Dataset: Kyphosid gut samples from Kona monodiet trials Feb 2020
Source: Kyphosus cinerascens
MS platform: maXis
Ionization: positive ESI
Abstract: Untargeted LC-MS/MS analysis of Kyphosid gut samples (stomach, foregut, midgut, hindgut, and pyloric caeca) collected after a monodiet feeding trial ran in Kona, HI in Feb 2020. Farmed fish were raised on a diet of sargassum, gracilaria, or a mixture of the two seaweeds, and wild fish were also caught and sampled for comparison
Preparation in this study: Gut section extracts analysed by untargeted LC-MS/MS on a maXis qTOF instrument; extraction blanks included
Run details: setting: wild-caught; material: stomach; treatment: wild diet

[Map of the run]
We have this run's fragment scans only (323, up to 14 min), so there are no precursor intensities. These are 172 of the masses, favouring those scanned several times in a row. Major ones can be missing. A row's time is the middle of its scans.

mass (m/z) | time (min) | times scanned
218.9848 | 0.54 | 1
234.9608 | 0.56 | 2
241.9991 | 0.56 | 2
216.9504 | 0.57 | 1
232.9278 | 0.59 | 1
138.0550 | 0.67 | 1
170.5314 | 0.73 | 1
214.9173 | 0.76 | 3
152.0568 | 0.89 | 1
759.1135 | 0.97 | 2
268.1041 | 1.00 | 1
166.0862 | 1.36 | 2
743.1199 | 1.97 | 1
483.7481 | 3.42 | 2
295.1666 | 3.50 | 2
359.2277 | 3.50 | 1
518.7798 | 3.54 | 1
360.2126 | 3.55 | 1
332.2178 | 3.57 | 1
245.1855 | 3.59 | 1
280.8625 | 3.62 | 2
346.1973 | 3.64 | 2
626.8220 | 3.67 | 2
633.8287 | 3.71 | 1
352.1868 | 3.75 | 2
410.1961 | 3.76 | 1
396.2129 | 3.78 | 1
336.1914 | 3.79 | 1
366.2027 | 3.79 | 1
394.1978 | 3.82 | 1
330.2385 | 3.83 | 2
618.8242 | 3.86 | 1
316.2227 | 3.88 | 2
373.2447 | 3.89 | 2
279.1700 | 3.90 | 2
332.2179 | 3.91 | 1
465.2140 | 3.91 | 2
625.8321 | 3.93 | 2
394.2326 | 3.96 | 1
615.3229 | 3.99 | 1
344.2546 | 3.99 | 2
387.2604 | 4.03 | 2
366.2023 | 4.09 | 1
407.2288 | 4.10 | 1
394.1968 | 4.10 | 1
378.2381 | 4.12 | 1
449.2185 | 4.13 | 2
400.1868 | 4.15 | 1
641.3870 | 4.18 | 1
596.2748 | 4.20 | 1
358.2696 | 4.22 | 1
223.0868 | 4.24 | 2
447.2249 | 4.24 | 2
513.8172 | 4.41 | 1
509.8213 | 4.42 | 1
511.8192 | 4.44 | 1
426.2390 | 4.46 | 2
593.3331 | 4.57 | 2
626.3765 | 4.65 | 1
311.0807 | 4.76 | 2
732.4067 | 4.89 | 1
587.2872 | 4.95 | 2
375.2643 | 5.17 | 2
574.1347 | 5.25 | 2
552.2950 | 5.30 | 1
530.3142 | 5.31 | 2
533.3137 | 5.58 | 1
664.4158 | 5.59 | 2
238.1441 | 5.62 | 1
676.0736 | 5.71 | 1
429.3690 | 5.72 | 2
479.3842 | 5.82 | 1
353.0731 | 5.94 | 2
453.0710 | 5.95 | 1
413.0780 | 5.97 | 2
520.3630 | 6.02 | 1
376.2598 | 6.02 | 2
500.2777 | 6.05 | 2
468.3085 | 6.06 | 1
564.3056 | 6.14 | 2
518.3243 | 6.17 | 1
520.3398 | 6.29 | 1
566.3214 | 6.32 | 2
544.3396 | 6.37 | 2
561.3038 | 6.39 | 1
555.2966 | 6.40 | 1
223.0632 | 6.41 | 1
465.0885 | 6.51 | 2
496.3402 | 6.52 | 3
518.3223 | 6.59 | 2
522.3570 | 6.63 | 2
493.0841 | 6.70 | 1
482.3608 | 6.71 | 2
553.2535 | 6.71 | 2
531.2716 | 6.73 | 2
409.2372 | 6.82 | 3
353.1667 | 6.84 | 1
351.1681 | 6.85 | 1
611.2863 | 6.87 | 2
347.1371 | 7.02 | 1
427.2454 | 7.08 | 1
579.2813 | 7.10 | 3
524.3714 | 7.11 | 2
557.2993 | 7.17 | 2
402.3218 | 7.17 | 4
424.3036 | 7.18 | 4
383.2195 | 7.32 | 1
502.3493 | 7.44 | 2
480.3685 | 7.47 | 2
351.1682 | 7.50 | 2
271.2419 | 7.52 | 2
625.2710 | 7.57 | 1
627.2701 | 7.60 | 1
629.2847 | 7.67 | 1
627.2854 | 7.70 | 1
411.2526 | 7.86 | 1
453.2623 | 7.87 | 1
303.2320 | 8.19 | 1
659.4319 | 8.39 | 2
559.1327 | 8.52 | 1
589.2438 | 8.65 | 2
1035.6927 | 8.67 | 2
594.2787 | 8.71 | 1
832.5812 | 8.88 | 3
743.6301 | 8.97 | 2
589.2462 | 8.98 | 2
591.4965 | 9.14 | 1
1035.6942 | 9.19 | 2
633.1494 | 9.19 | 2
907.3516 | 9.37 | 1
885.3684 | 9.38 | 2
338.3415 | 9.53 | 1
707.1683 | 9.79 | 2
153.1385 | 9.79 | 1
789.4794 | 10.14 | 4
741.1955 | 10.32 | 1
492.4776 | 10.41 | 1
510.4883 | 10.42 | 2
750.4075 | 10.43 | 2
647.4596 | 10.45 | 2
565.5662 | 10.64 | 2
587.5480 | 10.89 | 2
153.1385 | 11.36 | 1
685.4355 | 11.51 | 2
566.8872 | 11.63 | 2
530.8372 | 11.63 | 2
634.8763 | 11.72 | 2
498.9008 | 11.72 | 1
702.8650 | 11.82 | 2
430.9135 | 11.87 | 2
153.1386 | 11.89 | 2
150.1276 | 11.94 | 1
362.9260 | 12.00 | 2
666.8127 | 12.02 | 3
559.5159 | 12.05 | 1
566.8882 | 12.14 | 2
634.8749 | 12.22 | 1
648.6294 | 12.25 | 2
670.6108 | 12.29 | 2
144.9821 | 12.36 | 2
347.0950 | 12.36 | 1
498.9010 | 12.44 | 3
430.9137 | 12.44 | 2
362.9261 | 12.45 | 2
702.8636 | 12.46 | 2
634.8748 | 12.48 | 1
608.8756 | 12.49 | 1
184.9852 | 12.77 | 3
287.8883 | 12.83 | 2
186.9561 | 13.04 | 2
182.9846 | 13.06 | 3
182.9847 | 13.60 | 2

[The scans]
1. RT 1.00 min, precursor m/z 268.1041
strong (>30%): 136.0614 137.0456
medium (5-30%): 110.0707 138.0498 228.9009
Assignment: Tentatively Adenosine, Nc1ncnc2c1ncn2C1OC(CO)C(O)C1O or a related isomer (C10H13N5O4, [M+H]+). Estimated probability 0.57. Class: Purine nucleosides.
Peak formulas, by exact mass:
  137.0456 C5H5N4O+
  136.0614 C5H6N5+
  110.0707 C5H8N3+
Candidates for C10H13N5O4 [M+H]+, with the chance of each:
  Adenosine, Nc1ncnc2c1ncn2C1OC(CO)C(O)C1O 38%
  2-(6-aminopurin-9-yl)-5-methoxyoxolane-3,4-diol, COC1OC(n2cnc3c(N)ncnc32)C(O)C1O 12%
  2-(6-aminopurin-9-yl)oxane-3,4,5-triol, Nc1ncnc2c1ncn2C1OCC(O)C(O)C1O 10%
  not listed 40%

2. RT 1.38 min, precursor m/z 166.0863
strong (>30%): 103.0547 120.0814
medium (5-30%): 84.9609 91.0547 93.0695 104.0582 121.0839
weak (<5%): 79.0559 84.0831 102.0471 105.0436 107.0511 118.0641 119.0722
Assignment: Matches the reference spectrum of Phenylalanine. Formula C9H11NO2, ion [M+H]+, structure NC(Cc1ccccc1)C(=O)O. Regioisomers cannot be ruled out by MS2.
Peak formulas, by exact mass:
  120.0814 C8H10N+ phenylalanine immonium
  103.0547 C8H7+ loss of CH5NO2
  93.0695 C7H9+ loss of C2H3NO2
  91.0547 C7H7+ benzyl/tropylium

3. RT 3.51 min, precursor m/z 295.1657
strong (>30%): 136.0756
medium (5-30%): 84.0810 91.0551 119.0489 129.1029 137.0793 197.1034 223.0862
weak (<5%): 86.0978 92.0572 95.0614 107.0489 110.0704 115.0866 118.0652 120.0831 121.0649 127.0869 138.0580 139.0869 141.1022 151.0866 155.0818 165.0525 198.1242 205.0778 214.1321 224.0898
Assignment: [M+H]+ of C15H22N2O4: H-Tyr-Leu-OH, CC(C)CC(NC(=O)C(N)Cc1ccc(O)cc1)C(=O)O, or an isomer much like it. Estimated probability 0.92. Class: Carboxylic acids and derivatives.
Peak formulas, by exact mass:
  136.0756 C8H10NO+
  129.1029 C6H13N2O+
  119.0489 C8H7O+
  91.0551 C7H7+
  84.0810 C5H10N+
Candidates for C15H22N2O4 [M+H]+, with the chance of each:
  H-Tyr-Leu-OH, CC(C)CC(NC(=O)C(N)Cc1ccc(O)cc1)C(=O)O 39%
  H-Tyr-Ile-OH, CCC(C)C(NC(=O)C(N)Cc1ccc(O)cc1)C(=O)O 9%
  not listed 52%

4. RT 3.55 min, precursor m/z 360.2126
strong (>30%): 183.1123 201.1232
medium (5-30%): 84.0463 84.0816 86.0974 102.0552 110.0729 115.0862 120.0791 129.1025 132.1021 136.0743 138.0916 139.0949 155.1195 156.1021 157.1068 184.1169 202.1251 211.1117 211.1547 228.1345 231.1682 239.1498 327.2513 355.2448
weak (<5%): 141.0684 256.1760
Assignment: Tentatively Glu-Val-Leu, CC(C)CC(NC(=O)C(NC(=O)C(N)CCC(=O)O)C(C)C)C(=O)O or a related isomer (C16H29N3O6, [M+H]+). Estimated probability 0.51.
Peak formulas, by exact mass:
  239.1498 C10H23O6+
  228.1345 C10H18N3O3+
  211.1117 C15H15O+
  201.1232 C9H17N2O3+
  183.1123 C9H15N2O2+
  156.1021 C8H14NO2+
  138.0916 C8H12NO+
  132.1021 C6H14NO2+
  129.1025 C6H13N2O+
  115.0862 C5H11N2O+
  102.0552 C4H8NO2+
  86.0974 C5H12N+
  84.0816 C5H10N+
Candidates for C16H29N3O6 [M+H]+, with the chance of each:
  Glu-Val-Leu, CC(C)CC(NC(=O)C(NC(=O)C(N)CCC(=O)O)C(C)C)C(=O)O 32%
  Glu-Val-Ile, CCC(C)C(NC(=O)C(NC(=O)C(N)CCC(=O)O)C(C)C)C(=O)O 11%
  not listed 57%

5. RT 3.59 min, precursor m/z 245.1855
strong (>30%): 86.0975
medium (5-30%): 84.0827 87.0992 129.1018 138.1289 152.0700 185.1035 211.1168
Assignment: Tentatively Leucylleucine, CC(C)CC(N)C(=O)NC(CC(C)C)C(=O)O or a related isomer (C12H24N2O3, [M+H]+). A better scan would help confirm this. Estimated probability 0.54.
Peak formulas, by exact mass:
  138.1289 C9H16N+
  129.1018 C6H13N2O+
  86.0975 C5H12N+
Candidates for C12H24N2O3 [M+H]+, with the chance of each:
  Leucylleucine, CC(C)CC(N)C(=O)NC(CC(C)C)C(=O)O 9%
  Isoleucylisoleucine, CCC(C)C(N)C(=O)NC(C(=O)O)C(C)CC 4%
  H-Leu-Ile-OH, CCC(C)C(NC(=O)C(N)CC(C)C)C(=O)O 4%
  not listed 83%

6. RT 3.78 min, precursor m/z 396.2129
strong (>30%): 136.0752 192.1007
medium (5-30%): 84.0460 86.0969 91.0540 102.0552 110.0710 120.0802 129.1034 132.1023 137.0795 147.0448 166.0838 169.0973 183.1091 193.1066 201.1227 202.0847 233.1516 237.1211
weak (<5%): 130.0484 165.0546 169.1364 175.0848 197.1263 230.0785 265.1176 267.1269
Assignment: Tentatively Leu-Tyr-Thr, CC(C)CC(N)C(=O)NC(Cc1ccc(O)cc1)C(=O)NC(C(=O)O)C(C)O or a related isomer (C19H29N3O6, [M+H]+). A better scan would help confirm this. Estimated probability 0.51.
Peak formulas, by exact mass:
  201.1227 C9H17N2O3+
  169.0973 C8H13N2O2+
  165.0546 C9H9O3+
  147.0448 C9H7O2+
  136.0752 C8H10NO+
  132.1023 C6H14NO2+
  129.1034 C6H13N2O+
  120.0802 C8H10N+
  110.0710 C5H8N3+
  102.0552 C4H8NO2+
  91.0540 C7H7+
  86.0969 C5H12N+

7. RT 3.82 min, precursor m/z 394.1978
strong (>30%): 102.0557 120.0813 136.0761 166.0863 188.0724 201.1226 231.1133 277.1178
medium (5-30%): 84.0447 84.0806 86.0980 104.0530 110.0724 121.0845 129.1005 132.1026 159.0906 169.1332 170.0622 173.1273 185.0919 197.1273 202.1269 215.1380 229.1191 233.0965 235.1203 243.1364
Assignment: Tentatively Glu-Val-Phe, CC(C)C(NC(=O)C(N)CCC(=O)O)C(=O)NC(Cc1ccccc1)C(=O)O or a related isomer (C19H27N3O6, [M+H]+). Estimated probability 0.56.
Peak formulas, by exact mass:
  277.1178 C14H17N2O4+
  243.1364 C14H17N3O+•
  235.1203 C13H17NO3+•
  233.0965 C17H13O+
  231.1133 C13H15N2O2+
  229.1191 C10H17N2O4+
  185.0919 C8H13N2O3+
  169.1332 C9H17N2O+
  166.0863 C9H12NO2+
  136.0761 C8H10NO+
  132.1026 C6H14NO2+
  120.0813 C8H10N+
  102.0557 C4H8NO2+
  84.0806 C5H10N+
  84.0447 C4H6NO+
Candidates for C19H27N3O6 [M+H]+, with the chance of each:
  Glu-Val-Phe, CC(C)C(NC(=O)C(N)CCC(=O)O)C(=O)NC(Cc1ccccc1)C(=O)O 7%
  Val-Glu-Phe, CC(C)C(N)C(=O)NC(CCC(=O)O)C(=O)NC(Cc1ccccc1)C(=O)O 3%
  not listed 90%

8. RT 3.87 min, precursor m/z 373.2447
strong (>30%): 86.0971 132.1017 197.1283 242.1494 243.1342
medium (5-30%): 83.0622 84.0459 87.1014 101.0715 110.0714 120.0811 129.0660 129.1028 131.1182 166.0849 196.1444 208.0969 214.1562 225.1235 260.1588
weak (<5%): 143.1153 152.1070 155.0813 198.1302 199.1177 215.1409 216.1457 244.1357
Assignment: Tentatively Gln-Leu-Ile, CCC(C)C(NC(=O)C(CC(C)C)NC(=O)C(N)CCC(N)=O)C(=O)O or a related isomer (C17H32N4O5, [M+H]+). Estimated probability 0.51.
Peak formulas, by exact mass:
  243.1342 C11H19N2O4+
  242.1494 C11H20N3O3+
  225.1235 C11H17N2O3+
  214.1562 C10H20N3O2+
  197.1283 C10H17N2O2+
  196.1444 C10H18N3O+
  166.0849 C7H10N4O+•
  152.1070 C9H14NO+
  132.1017 C6H14NO2+
  131.1182 C6H15N2O+
  129.1028 C6H13N2O+
  129.0660 C5H9N2O2+
  120.0811 C8H10N+
  110.0714 C5H8N3+
  101.0715 C4H9N2O+
  86.0971 C5H12N+

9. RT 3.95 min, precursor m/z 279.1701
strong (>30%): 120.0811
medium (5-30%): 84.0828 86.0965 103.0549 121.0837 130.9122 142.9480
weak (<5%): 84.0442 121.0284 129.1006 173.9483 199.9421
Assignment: Tentatively H-Phe-Leu-OH, CC(C)CC(NC(=O)C(N)Cc1ccccc1)C(=O)O or a related isomer (C15H22N2O3, [M+H]+). Estimated probability 0.53. Class: Carboxylic acids and derivatives.
Peak formulas, by exact mass:
  121.0284 C7H5O2+
  120.0811 C8H10N+
  103.0549 C8H7+
  86.0965 C5H12N+

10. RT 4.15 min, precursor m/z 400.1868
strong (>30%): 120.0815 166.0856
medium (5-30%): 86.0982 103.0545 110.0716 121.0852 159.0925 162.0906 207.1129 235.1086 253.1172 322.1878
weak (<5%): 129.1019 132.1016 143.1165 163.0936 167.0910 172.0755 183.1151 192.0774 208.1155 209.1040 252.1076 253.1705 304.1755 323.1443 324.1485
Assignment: Likely Phe-Ser-Phe, NC(Cc1ccccc1)C(=O)NC(CO)C(=O)NC(Cc1ccccc1)C(=O)O or a close isomer (C21H25N3O5, [M+H]+). Estimated probability 0.75.
Peak formulas, by exact mass:
  235.1086 C12H15N2O3+
  207.1129 C11H15N2O2+
  166.0856 C9H12NO2+
  159.0925 C10H11N2+
  129.1019 C6H13N2O+
  120.0815 C8H10N+
  110.0716 C5H8N3+
  103.0545 C8H7+

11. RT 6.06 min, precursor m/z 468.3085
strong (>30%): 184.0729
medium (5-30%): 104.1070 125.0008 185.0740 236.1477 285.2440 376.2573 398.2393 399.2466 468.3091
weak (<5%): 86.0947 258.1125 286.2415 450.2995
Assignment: lysophosphatidylcholine; LPC 14:0; C22H46NO7P; [M+H]+.
Peak formulas, by exact mass:
  468.3091 C22H47NO7P+ (precursor)
  184.0729 C5H15NO4P+
  125.0008 C2H6O4P+
  104.1070 C5H14NO+

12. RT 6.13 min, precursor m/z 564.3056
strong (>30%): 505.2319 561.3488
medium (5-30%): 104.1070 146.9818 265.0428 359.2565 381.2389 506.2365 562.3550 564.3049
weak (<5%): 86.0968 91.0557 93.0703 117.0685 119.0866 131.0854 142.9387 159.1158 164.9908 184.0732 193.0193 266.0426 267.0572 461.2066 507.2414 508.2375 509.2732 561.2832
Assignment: A weak lead: LPC 20:5, C28H48NO7P, [M+Na]+. Estimated probability 0.69.
Peak formulas, by exact mass:
  564.3049 C28H48NNaO7P+ (precursor)
  505.2319 C25H39NaO7P+ loss of C3H9N
  359.2565 C21H36NaO3+
  146.9818 C2H5NaO4P+
  104.1070 C5H14NO+
  86.0968 C5H12N+

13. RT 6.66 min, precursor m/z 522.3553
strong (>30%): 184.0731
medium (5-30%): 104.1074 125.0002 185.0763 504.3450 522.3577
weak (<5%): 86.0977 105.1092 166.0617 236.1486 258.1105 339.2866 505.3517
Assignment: LPC 18:1, C26H52NO7P, [M+H]+; lysophosphatidylcholine by its class-specific fragments.
Peak formulas, by exact mass:
  522.3577 C26H53NO7P+ (precursor)
  504.3450 C26H51NO6P+ loss of H2O
  184.0731 C5H15NO4P+
  125.0002 C2H6O4P+
  104.1074 C5H14NO+

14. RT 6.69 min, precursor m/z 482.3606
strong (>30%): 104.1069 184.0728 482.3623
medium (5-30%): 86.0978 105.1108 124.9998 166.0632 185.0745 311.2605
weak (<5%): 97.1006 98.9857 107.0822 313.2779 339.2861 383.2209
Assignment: [M+H]+ of LPC O-16:0, C24H52NO6P; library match, given at the level the spectrum supports. The spectrum gives chain length, not branching or attachment site.
Peak formulas, by exact mass:
  482.3623 C24H53NO6P+ (precursor)
  184.0728 C5H15NO4P+
  166.0632 C5H13NO3P+
  124.9998 C2H6O4P+
  104.1069 C5H14NO+

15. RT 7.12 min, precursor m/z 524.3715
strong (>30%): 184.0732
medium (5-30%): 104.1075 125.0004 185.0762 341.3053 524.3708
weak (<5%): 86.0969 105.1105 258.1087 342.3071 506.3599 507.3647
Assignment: Lipid: LPC 18:0 (C26H54NO7P, [M+H]+).
Peak formulas, by exact mass:
  524.3708 C26H55NO7P+ (precursor)
  506.3599 C26H53NO6P+ loss of H2O
  341.3053 C21H41O3+
  184.0732 C5H15NO4P+
  125.0004 C2H6O4P+
  104.1075 C5H14NO+
  86.0969 C5H12N+

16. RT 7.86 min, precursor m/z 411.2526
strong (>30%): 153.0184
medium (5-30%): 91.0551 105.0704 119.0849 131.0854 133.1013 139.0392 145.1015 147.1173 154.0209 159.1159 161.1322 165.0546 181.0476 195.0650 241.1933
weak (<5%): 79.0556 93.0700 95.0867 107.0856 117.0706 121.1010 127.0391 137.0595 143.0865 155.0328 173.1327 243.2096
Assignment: Tentatively CCC=CCC=CCC=CCC=CCC=CCCCC(=O)c1c(O)cc(O)cc1O or a related isomer (C26H34O4, [M+H]+). Estimated probability 0.52.
Peak formulas, by exact mass:
  195.0650 C10H11O4+
  165.0546 C9H9O3+
  161.1322 C12H17+
  153.0184 C7H5O4+
  147.1173 C11H15+
  145.1015 C11H13+
  139.0392 C7H7O3+
  133.1013 C10H13+
  131.0854 C10H11+
  119.0849 C9H11+
  117.0706 C9H9+
  105.0704 C8H9+
  93.0700 C7H9+
  91.0551 C7H7+
Candidates, with the chance of each:
  CCC=CCC=CCC=CCC=CCC=CCCCC(=O)c1c(O)cc(O)cc1O as [M+H]+ 31%
  CCCC(O)CC=CCC=CCC=CCC=CCCCC(=O)c1c(O)cc(O)cc1O as [M+H-H2O]+ 3%
  not listed 66%

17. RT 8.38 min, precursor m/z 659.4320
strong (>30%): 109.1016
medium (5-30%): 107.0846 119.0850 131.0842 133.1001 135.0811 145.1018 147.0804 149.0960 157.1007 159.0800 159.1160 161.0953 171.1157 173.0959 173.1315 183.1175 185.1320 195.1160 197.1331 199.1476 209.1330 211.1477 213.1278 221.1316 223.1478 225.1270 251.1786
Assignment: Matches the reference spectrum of Fucoxanthin. Formula C42H58O6, ion [M+H]+, structure CC(C=C=C1C(C)(C)CC(OC(C)=O)CC1(C)O)=CC=CC(C)=CC=CC=C(C)C=CC=C(C)C(=O)CC12OC1(C)CC(O)CC2(C)C.
Peak formulas, by exact mass:
  225.1270 C16H17O+
  223.1478 C17H19+
  213.1278 C15H17O+
  211.1477 C16H19+
  209.1330 C16H17+
  199.1476 C15H19+
  197.1331 C15H17+
  185.1320 C14H17+
  183.1175 C14H15+
  173.0959 C12H13O+
  159.0800 C11H11O+
  157.1007 C12H13+
  149.0960 C10H13O+
  147.0804 C10H11O+
  145.1018 C11H13+
  135.0811 C9H11O+
  119.0850 C9H11+
  109.1016 C8H13+

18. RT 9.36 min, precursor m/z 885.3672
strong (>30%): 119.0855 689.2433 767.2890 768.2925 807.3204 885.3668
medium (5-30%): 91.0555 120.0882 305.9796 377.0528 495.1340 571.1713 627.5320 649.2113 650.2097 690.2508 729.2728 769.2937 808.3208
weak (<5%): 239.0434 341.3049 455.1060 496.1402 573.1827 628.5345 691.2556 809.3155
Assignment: Tentatively CC(C)(c1ccccc1)c1ccc(OP2(=O)OCC3(CO2)COP(=O)(Oc2ccc(C(C)(C)c4ccccc4)cc2C(C)(C)c2ccccc2)OC3)c(C(C)(C)c2ccccc2)c1 (C53H58O8P2, [M+H]+). Estimated probability 0.54.
Peak formulas, by exact mass:
  885.3668 C53H59O8P2+ (precursor)
  809.3155 C50H51O6P2+ loss of C3H8O2
  807.3204 C47H53O8P2+ loss of C6H6
  768.2925 C51H46O3P2+•
  767.2890 C44H49O8P2+
  690.2508 C38H44O8P2+•
  689.2433 C38H43O8P2+
  649.2113 C35H39O8P2+
  495.1340 C23H29O8P2+
  341.3049 C21H41O3+
  119.0855 C9H11+
Candidates for C53H58O8P2 [M+H]+, with the chance of each:
  CC(C)(c1ccccc1)c1ccc(OP2(=O)OCC3(CO2)COP(=O)(Oc2ccc(C(C)(C)c4ccccc4)cc2C(C)(C)c2ccccc2)OC3)c(C(C)(C)c2ccccc2)c1 54%
  not listed 46%

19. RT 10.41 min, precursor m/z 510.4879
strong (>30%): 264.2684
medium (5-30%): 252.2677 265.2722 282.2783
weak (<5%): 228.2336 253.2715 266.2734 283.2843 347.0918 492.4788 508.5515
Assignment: [M+H]+ of Cer 18:1;O2/14:0, C32H63NO3 (rule-based lipid annotation).
Peak formulas, by exact mass:
  264.2684 C18H34N+

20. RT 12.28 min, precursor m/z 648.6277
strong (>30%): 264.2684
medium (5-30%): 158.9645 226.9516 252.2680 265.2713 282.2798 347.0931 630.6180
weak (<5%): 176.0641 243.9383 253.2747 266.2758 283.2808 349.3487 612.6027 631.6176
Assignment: Fragments are those of a ceramide. Mass fits Cer 18:1;O2/24:1, C42H81NO3, as [M+H]+.
Peak formulas, by exact mass:
  630.6180 C42H80NO2+ loss of H2O
  282.2798 C18H36NO+
  264.2684 C18H34N+
  252.2680 C17H34N+

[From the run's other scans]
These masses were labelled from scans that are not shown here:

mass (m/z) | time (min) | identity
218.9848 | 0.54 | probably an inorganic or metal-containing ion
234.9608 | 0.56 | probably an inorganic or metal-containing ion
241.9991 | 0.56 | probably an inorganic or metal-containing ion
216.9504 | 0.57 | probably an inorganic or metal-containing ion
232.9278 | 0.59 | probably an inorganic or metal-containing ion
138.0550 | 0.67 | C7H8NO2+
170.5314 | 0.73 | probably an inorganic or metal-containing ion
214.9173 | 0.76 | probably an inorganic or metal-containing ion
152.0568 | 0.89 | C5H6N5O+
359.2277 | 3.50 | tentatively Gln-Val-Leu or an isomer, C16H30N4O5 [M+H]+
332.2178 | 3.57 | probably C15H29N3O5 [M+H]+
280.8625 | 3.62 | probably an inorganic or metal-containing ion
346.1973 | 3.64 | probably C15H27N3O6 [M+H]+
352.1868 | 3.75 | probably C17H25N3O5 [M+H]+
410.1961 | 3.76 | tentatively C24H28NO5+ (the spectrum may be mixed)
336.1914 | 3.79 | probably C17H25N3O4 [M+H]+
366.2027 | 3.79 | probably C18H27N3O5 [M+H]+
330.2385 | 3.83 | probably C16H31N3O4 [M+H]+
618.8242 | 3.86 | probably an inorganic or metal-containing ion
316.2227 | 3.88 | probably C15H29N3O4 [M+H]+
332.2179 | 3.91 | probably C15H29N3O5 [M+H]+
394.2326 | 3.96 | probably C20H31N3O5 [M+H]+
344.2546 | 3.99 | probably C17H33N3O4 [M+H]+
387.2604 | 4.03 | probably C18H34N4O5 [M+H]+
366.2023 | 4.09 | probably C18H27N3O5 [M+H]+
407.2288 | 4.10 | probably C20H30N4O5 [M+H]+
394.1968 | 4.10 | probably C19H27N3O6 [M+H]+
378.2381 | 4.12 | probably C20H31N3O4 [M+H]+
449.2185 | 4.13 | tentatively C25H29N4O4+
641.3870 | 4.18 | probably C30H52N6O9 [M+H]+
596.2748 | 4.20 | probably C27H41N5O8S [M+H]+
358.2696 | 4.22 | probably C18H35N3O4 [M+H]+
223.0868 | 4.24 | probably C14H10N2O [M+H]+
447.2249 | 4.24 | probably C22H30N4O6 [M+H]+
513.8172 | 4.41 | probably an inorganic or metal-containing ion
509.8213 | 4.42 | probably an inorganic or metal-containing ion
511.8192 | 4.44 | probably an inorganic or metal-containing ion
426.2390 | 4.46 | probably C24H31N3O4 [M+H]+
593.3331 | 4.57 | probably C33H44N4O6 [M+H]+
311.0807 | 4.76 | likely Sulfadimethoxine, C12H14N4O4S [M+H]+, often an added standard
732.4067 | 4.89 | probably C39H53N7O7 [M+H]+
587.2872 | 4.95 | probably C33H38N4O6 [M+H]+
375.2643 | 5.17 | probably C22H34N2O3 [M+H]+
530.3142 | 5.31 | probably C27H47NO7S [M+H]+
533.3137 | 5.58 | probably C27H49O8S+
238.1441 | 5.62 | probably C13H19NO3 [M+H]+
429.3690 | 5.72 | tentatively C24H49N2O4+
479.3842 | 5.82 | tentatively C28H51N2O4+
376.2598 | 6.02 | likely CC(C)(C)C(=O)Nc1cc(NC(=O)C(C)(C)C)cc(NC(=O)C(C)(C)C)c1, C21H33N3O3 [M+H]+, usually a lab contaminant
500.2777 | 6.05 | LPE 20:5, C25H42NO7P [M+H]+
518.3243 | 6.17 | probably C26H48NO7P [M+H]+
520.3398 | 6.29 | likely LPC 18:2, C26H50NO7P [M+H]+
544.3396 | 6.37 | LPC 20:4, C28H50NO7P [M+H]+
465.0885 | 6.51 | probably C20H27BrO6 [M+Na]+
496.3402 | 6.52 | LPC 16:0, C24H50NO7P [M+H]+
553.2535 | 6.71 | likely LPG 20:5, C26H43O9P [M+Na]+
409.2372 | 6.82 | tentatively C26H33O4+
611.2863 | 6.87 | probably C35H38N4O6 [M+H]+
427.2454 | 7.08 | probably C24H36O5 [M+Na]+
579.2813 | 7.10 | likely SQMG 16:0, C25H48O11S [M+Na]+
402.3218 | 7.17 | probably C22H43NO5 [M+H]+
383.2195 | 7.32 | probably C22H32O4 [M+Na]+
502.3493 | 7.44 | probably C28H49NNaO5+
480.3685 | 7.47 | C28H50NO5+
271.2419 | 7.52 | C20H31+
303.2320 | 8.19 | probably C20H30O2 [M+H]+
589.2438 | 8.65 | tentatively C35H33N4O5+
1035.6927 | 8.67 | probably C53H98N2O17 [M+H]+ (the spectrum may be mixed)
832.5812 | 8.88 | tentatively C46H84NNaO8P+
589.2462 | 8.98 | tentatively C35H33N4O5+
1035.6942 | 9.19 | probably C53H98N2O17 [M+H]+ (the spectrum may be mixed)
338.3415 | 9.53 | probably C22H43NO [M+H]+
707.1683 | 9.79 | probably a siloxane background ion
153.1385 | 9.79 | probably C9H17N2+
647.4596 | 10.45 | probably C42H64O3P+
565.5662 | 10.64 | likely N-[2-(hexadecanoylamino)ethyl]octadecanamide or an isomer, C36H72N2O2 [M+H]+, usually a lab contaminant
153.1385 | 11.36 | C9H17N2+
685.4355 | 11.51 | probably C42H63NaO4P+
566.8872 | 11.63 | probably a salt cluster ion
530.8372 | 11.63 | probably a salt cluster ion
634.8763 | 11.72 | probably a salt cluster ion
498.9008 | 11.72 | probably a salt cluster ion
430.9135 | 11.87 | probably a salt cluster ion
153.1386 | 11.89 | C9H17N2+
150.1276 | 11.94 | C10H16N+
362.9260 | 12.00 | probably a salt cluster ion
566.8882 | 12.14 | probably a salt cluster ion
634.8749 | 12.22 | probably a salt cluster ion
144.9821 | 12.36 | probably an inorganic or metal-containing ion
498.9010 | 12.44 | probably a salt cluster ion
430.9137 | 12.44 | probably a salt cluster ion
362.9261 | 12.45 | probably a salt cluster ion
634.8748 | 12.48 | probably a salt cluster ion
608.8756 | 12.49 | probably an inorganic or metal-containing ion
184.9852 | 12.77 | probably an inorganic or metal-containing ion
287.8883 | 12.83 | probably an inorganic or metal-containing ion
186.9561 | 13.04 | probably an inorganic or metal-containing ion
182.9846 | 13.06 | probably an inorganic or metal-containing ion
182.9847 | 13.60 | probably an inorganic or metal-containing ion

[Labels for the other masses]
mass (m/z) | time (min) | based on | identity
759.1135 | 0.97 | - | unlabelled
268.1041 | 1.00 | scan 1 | tentatively Adenosine or an isomer, C10H13N5O4 [M+H]+
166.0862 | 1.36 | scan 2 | putatively Phenylalanine, C9H11NO2 [M+H]+
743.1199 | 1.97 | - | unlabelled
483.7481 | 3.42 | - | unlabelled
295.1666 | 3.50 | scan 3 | H-Tyr-Leu-OH or an isomer, C15H22N2O4 [M+H]+
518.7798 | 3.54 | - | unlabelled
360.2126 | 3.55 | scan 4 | tentatively Glu-Val-Leu or an isomer, C16H29N3O6 [M+H]+
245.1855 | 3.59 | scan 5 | tentatively Leucylleucine or an isomer, C12H24N2O3 [M+H]+
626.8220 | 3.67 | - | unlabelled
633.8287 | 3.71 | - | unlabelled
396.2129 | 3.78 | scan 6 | tentatively Leu-Tyr-Thr or an isomer, C19H29N3O6 [M+H]+
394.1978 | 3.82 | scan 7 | tentatively Glu-Val-Phe or an isomer, C19H27N3O6 [M+H]+
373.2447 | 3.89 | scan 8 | tentatively Gln-Leu-Ile or an isomer, C17H32N4O5 [M+H]+
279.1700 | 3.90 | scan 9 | tentatively H-Phe-Leu-OH or an isomer, C15H22N2O3 [M+H]+
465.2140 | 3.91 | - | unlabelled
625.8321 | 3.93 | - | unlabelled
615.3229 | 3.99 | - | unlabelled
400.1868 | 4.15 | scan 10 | likely Phe-Ser-Phe or an isomer, C21H25N3O5 [M+H]+
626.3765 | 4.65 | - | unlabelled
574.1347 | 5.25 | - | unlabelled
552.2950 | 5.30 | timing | probably [M+Na]+ of the molecule that gives 530.3142 (C27H47NO7S)
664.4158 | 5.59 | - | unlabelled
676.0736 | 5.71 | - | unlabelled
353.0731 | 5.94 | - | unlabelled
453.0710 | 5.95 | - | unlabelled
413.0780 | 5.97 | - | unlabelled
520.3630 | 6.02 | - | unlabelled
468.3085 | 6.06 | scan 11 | LPC 14:0, C22H46NO7P [M+H]+
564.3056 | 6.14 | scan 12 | tentatively LPC 20:5, C28H48NO7P [M+Na]+
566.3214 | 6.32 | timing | probably [M+Na]+ of the molecule that gives 544.3396 (LPC 20:4)
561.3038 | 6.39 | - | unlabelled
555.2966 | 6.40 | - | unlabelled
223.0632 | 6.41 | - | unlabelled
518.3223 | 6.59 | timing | probably [M+Na]+ of the molecule that gives 496.3402 (LPC 16:0)
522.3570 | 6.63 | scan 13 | LPC 18:1, C26H52NO7P [M+H]+
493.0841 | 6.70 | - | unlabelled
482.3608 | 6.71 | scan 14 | putatively LPC O-16:0, C24H52NO6P [M+H]+
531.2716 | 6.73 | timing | probably [M+H]+ of the molecule that gives 553.2535 (likely LPG 20:5)
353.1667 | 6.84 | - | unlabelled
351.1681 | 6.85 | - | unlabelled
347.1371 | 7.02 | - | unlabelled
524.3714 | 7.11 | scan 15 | LPC 18:0, C26H54NO7P [M+H]+
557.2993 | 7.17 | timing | probably [M+H]+ of the molecule that gives 579.2813 (likely SQMG 16:0)
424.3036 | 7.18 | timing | probably [M+Na]+ of the molecule that gives 402.3218 (C22H43NO5)
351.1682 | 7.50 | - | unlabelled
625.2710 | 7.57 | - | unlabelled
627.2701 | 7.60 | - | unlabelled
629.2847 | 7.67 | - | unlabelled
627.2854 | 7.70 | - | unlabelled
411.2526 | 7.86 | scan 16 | tentatively CCC=CCC=CCC=CCC=CCC=CCCCC(=O)c1c(O)cc(O)cc1O or an isomer, C26H34O4 [M+H]+
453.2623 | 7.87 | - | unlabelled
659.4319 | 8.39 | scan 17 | putatively Fucoxanthin, C42H58O6 [M+H]+
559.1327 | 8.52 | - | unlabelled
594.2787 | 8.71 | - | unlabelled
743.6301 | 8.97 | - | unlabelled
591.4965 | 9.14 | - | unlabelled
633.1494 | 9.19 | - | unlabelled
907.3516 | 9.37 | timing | probably [M+Na]+ of the molecule that gives 885.3684 (C53H58O8P2), usually a lab contaminant
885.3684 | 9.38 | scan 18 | tentatively CC(C)(c1ccccc1)c1ccc(OP2(=O)OCC3(CO2)COP(=O)(Oc2ccc(C(C)(C)c4ccccc4)cc2C(C)(C)c2ccccc2)OC3)c(C(C)(C)c2ccccc2)c1, C53H58O8P2 [M+H]+, usually a lab contaminant
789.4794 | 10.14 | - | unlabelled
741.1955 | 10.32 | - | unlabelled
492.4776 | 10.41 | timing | probably [M+H-H2O]+ of the molecule that gives 510.4883 (Cer 18:1;O2/14:0)
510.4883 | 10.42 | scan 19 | Cer 18:1;O2/14:0, C32H63NO3 [M+H]+
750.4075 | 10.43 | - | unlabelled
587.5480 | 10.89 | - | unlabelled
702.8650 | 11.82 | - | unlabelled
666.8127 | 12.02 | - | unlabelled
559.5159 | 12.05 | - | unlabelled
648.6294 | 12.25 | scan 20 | Cer 18:1;O2/24:1, C42H81NO3 [M+H]+
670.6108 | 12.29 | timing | probably [M+Na]+ of the molecule that gives 648.6294 (Cer 18:1;O2/24:1)
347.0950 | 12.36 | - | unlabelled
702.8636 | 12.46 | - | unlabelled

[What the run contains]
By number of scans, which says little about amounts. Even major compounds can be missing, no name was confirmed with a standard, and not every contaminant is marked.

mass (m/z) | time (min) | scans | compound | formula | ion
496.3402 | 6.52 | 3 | LPC 16:0 | C24H50NO7P | [M+H]+
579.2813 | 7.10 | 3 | likely SQMG 16:0 | C25H48O11S | [M+Na]+
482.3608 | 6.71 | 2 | putatively LPC O-16:0 | C24H52NO6P | [M+H]+
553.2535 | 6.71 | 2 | likely LPG 20:5 | C26H43O9P | [M+Na]+
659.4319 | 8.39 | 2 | putatively Fucoxanthin | C42H58O6 | [M+H]+
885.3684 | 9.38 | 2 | tentatively CC(C)(c1ccccc1)c1ccc(OP2(=O)OCC3(CO2)COP(=O)(Oc2ccc(C(C)(C)c4ccccc4)cc2C(C)(C)c2ccccc2)OC3)c(C(C)(C)c2ccccc2)c1, usually a lab contaminant | C53H58O8P2 | [M+H]+
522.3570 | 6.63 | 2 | LPC 18:1 | C26H52NO7P | [M+H]+
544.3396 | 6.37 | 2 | LPC 20:4 | C28H50NO7P | [M+H]+
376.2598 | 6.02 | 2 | likely CC(C)(C)C(=O)Nc1cc(NC(=O)C(C)(C)C)cc(NC(=O)C(C)(C)C)c1, usually a lab contaminant | C21H33N3O3 | [M+H]+
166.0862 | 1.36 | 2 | putatively Phenylalanine | C9H11NO2 | [M+H]+
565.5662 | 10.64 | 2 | likely N-[2-(hexadecanoylamino)ethyl]octadecanamide or an isomer, usually a lab contaminant | C36H72N2O2 | [M+H]+
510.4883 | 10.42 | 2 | Cer 18:1;O2/14:0 | C32H63NO3 | [M+H]+
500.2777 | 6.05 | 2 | LPE 20:5 | C25H42NO7P | [M+H]+
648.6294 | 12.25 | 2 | Cer 18:1;O2/24:1 | C42H81NO3 | [M+H]+
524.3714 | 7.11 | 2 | LPC 18:0 | C26H54NO7P | [M+H]+
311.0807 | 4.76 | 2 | likely Sulfadimethoxine, often an added standard | C12H14N4O4S | [M+H]+
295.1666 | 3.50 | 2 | H-Tyr-Leu-OH or an isomer | C15H22N2O4 | [M+H]+
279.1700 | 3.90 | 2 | tentatively H-Phe-Leu-OH or an isomer | C15H22N2O3 | [M+H]+
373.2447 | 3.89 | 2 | tentatively Gln-Leu-Ile or an isomer | C17H32N4O5 | [M+H]+
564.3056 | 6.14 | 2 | tentatively LPC 20:5 | C28H48NO7P | [M+Na]+
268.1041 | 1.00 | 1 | tentatively Adenosine or an isomer | C10H13N5O4 | [M+H]+
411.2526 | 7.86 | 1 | tentatively CCC=CCC=CCC=CCC=CCC=CCCCC(=O)c1c(O)cc(O)cc1O or an isomer | C26H34O4 | [M+H]+
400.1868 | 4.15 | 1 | likely Phe-Ser-Phe or an isomer | C21H25N3O5 | [M+H]+
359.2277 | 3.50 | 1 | tentatively Gln-Val-Leu or an isomer | C16H30N4O5 | [M+H]+
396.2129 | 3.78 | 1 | tentatively Leu-Tyr-Thr or an isomer | C19H29N3O6 | [M+H]+
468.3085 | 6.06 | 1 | LPC 14:0 | C22H46NO7P | [M+H]+
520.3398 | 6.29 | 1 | likely LPC 18:2 | C26H50NO7P | [M+H]+
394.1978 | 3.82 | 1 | tentatively Glu-Val-Phe or an isomer | C19H27N3O6 | [M+H]+
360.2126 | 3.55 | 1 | tentatively Glu-Val-Leu or an isomer | C16H29N3O6 | [M+H]+
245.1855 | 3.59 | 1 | tentatively Leucylleucine or an isomer | C12H24N2O3 | [M+H]+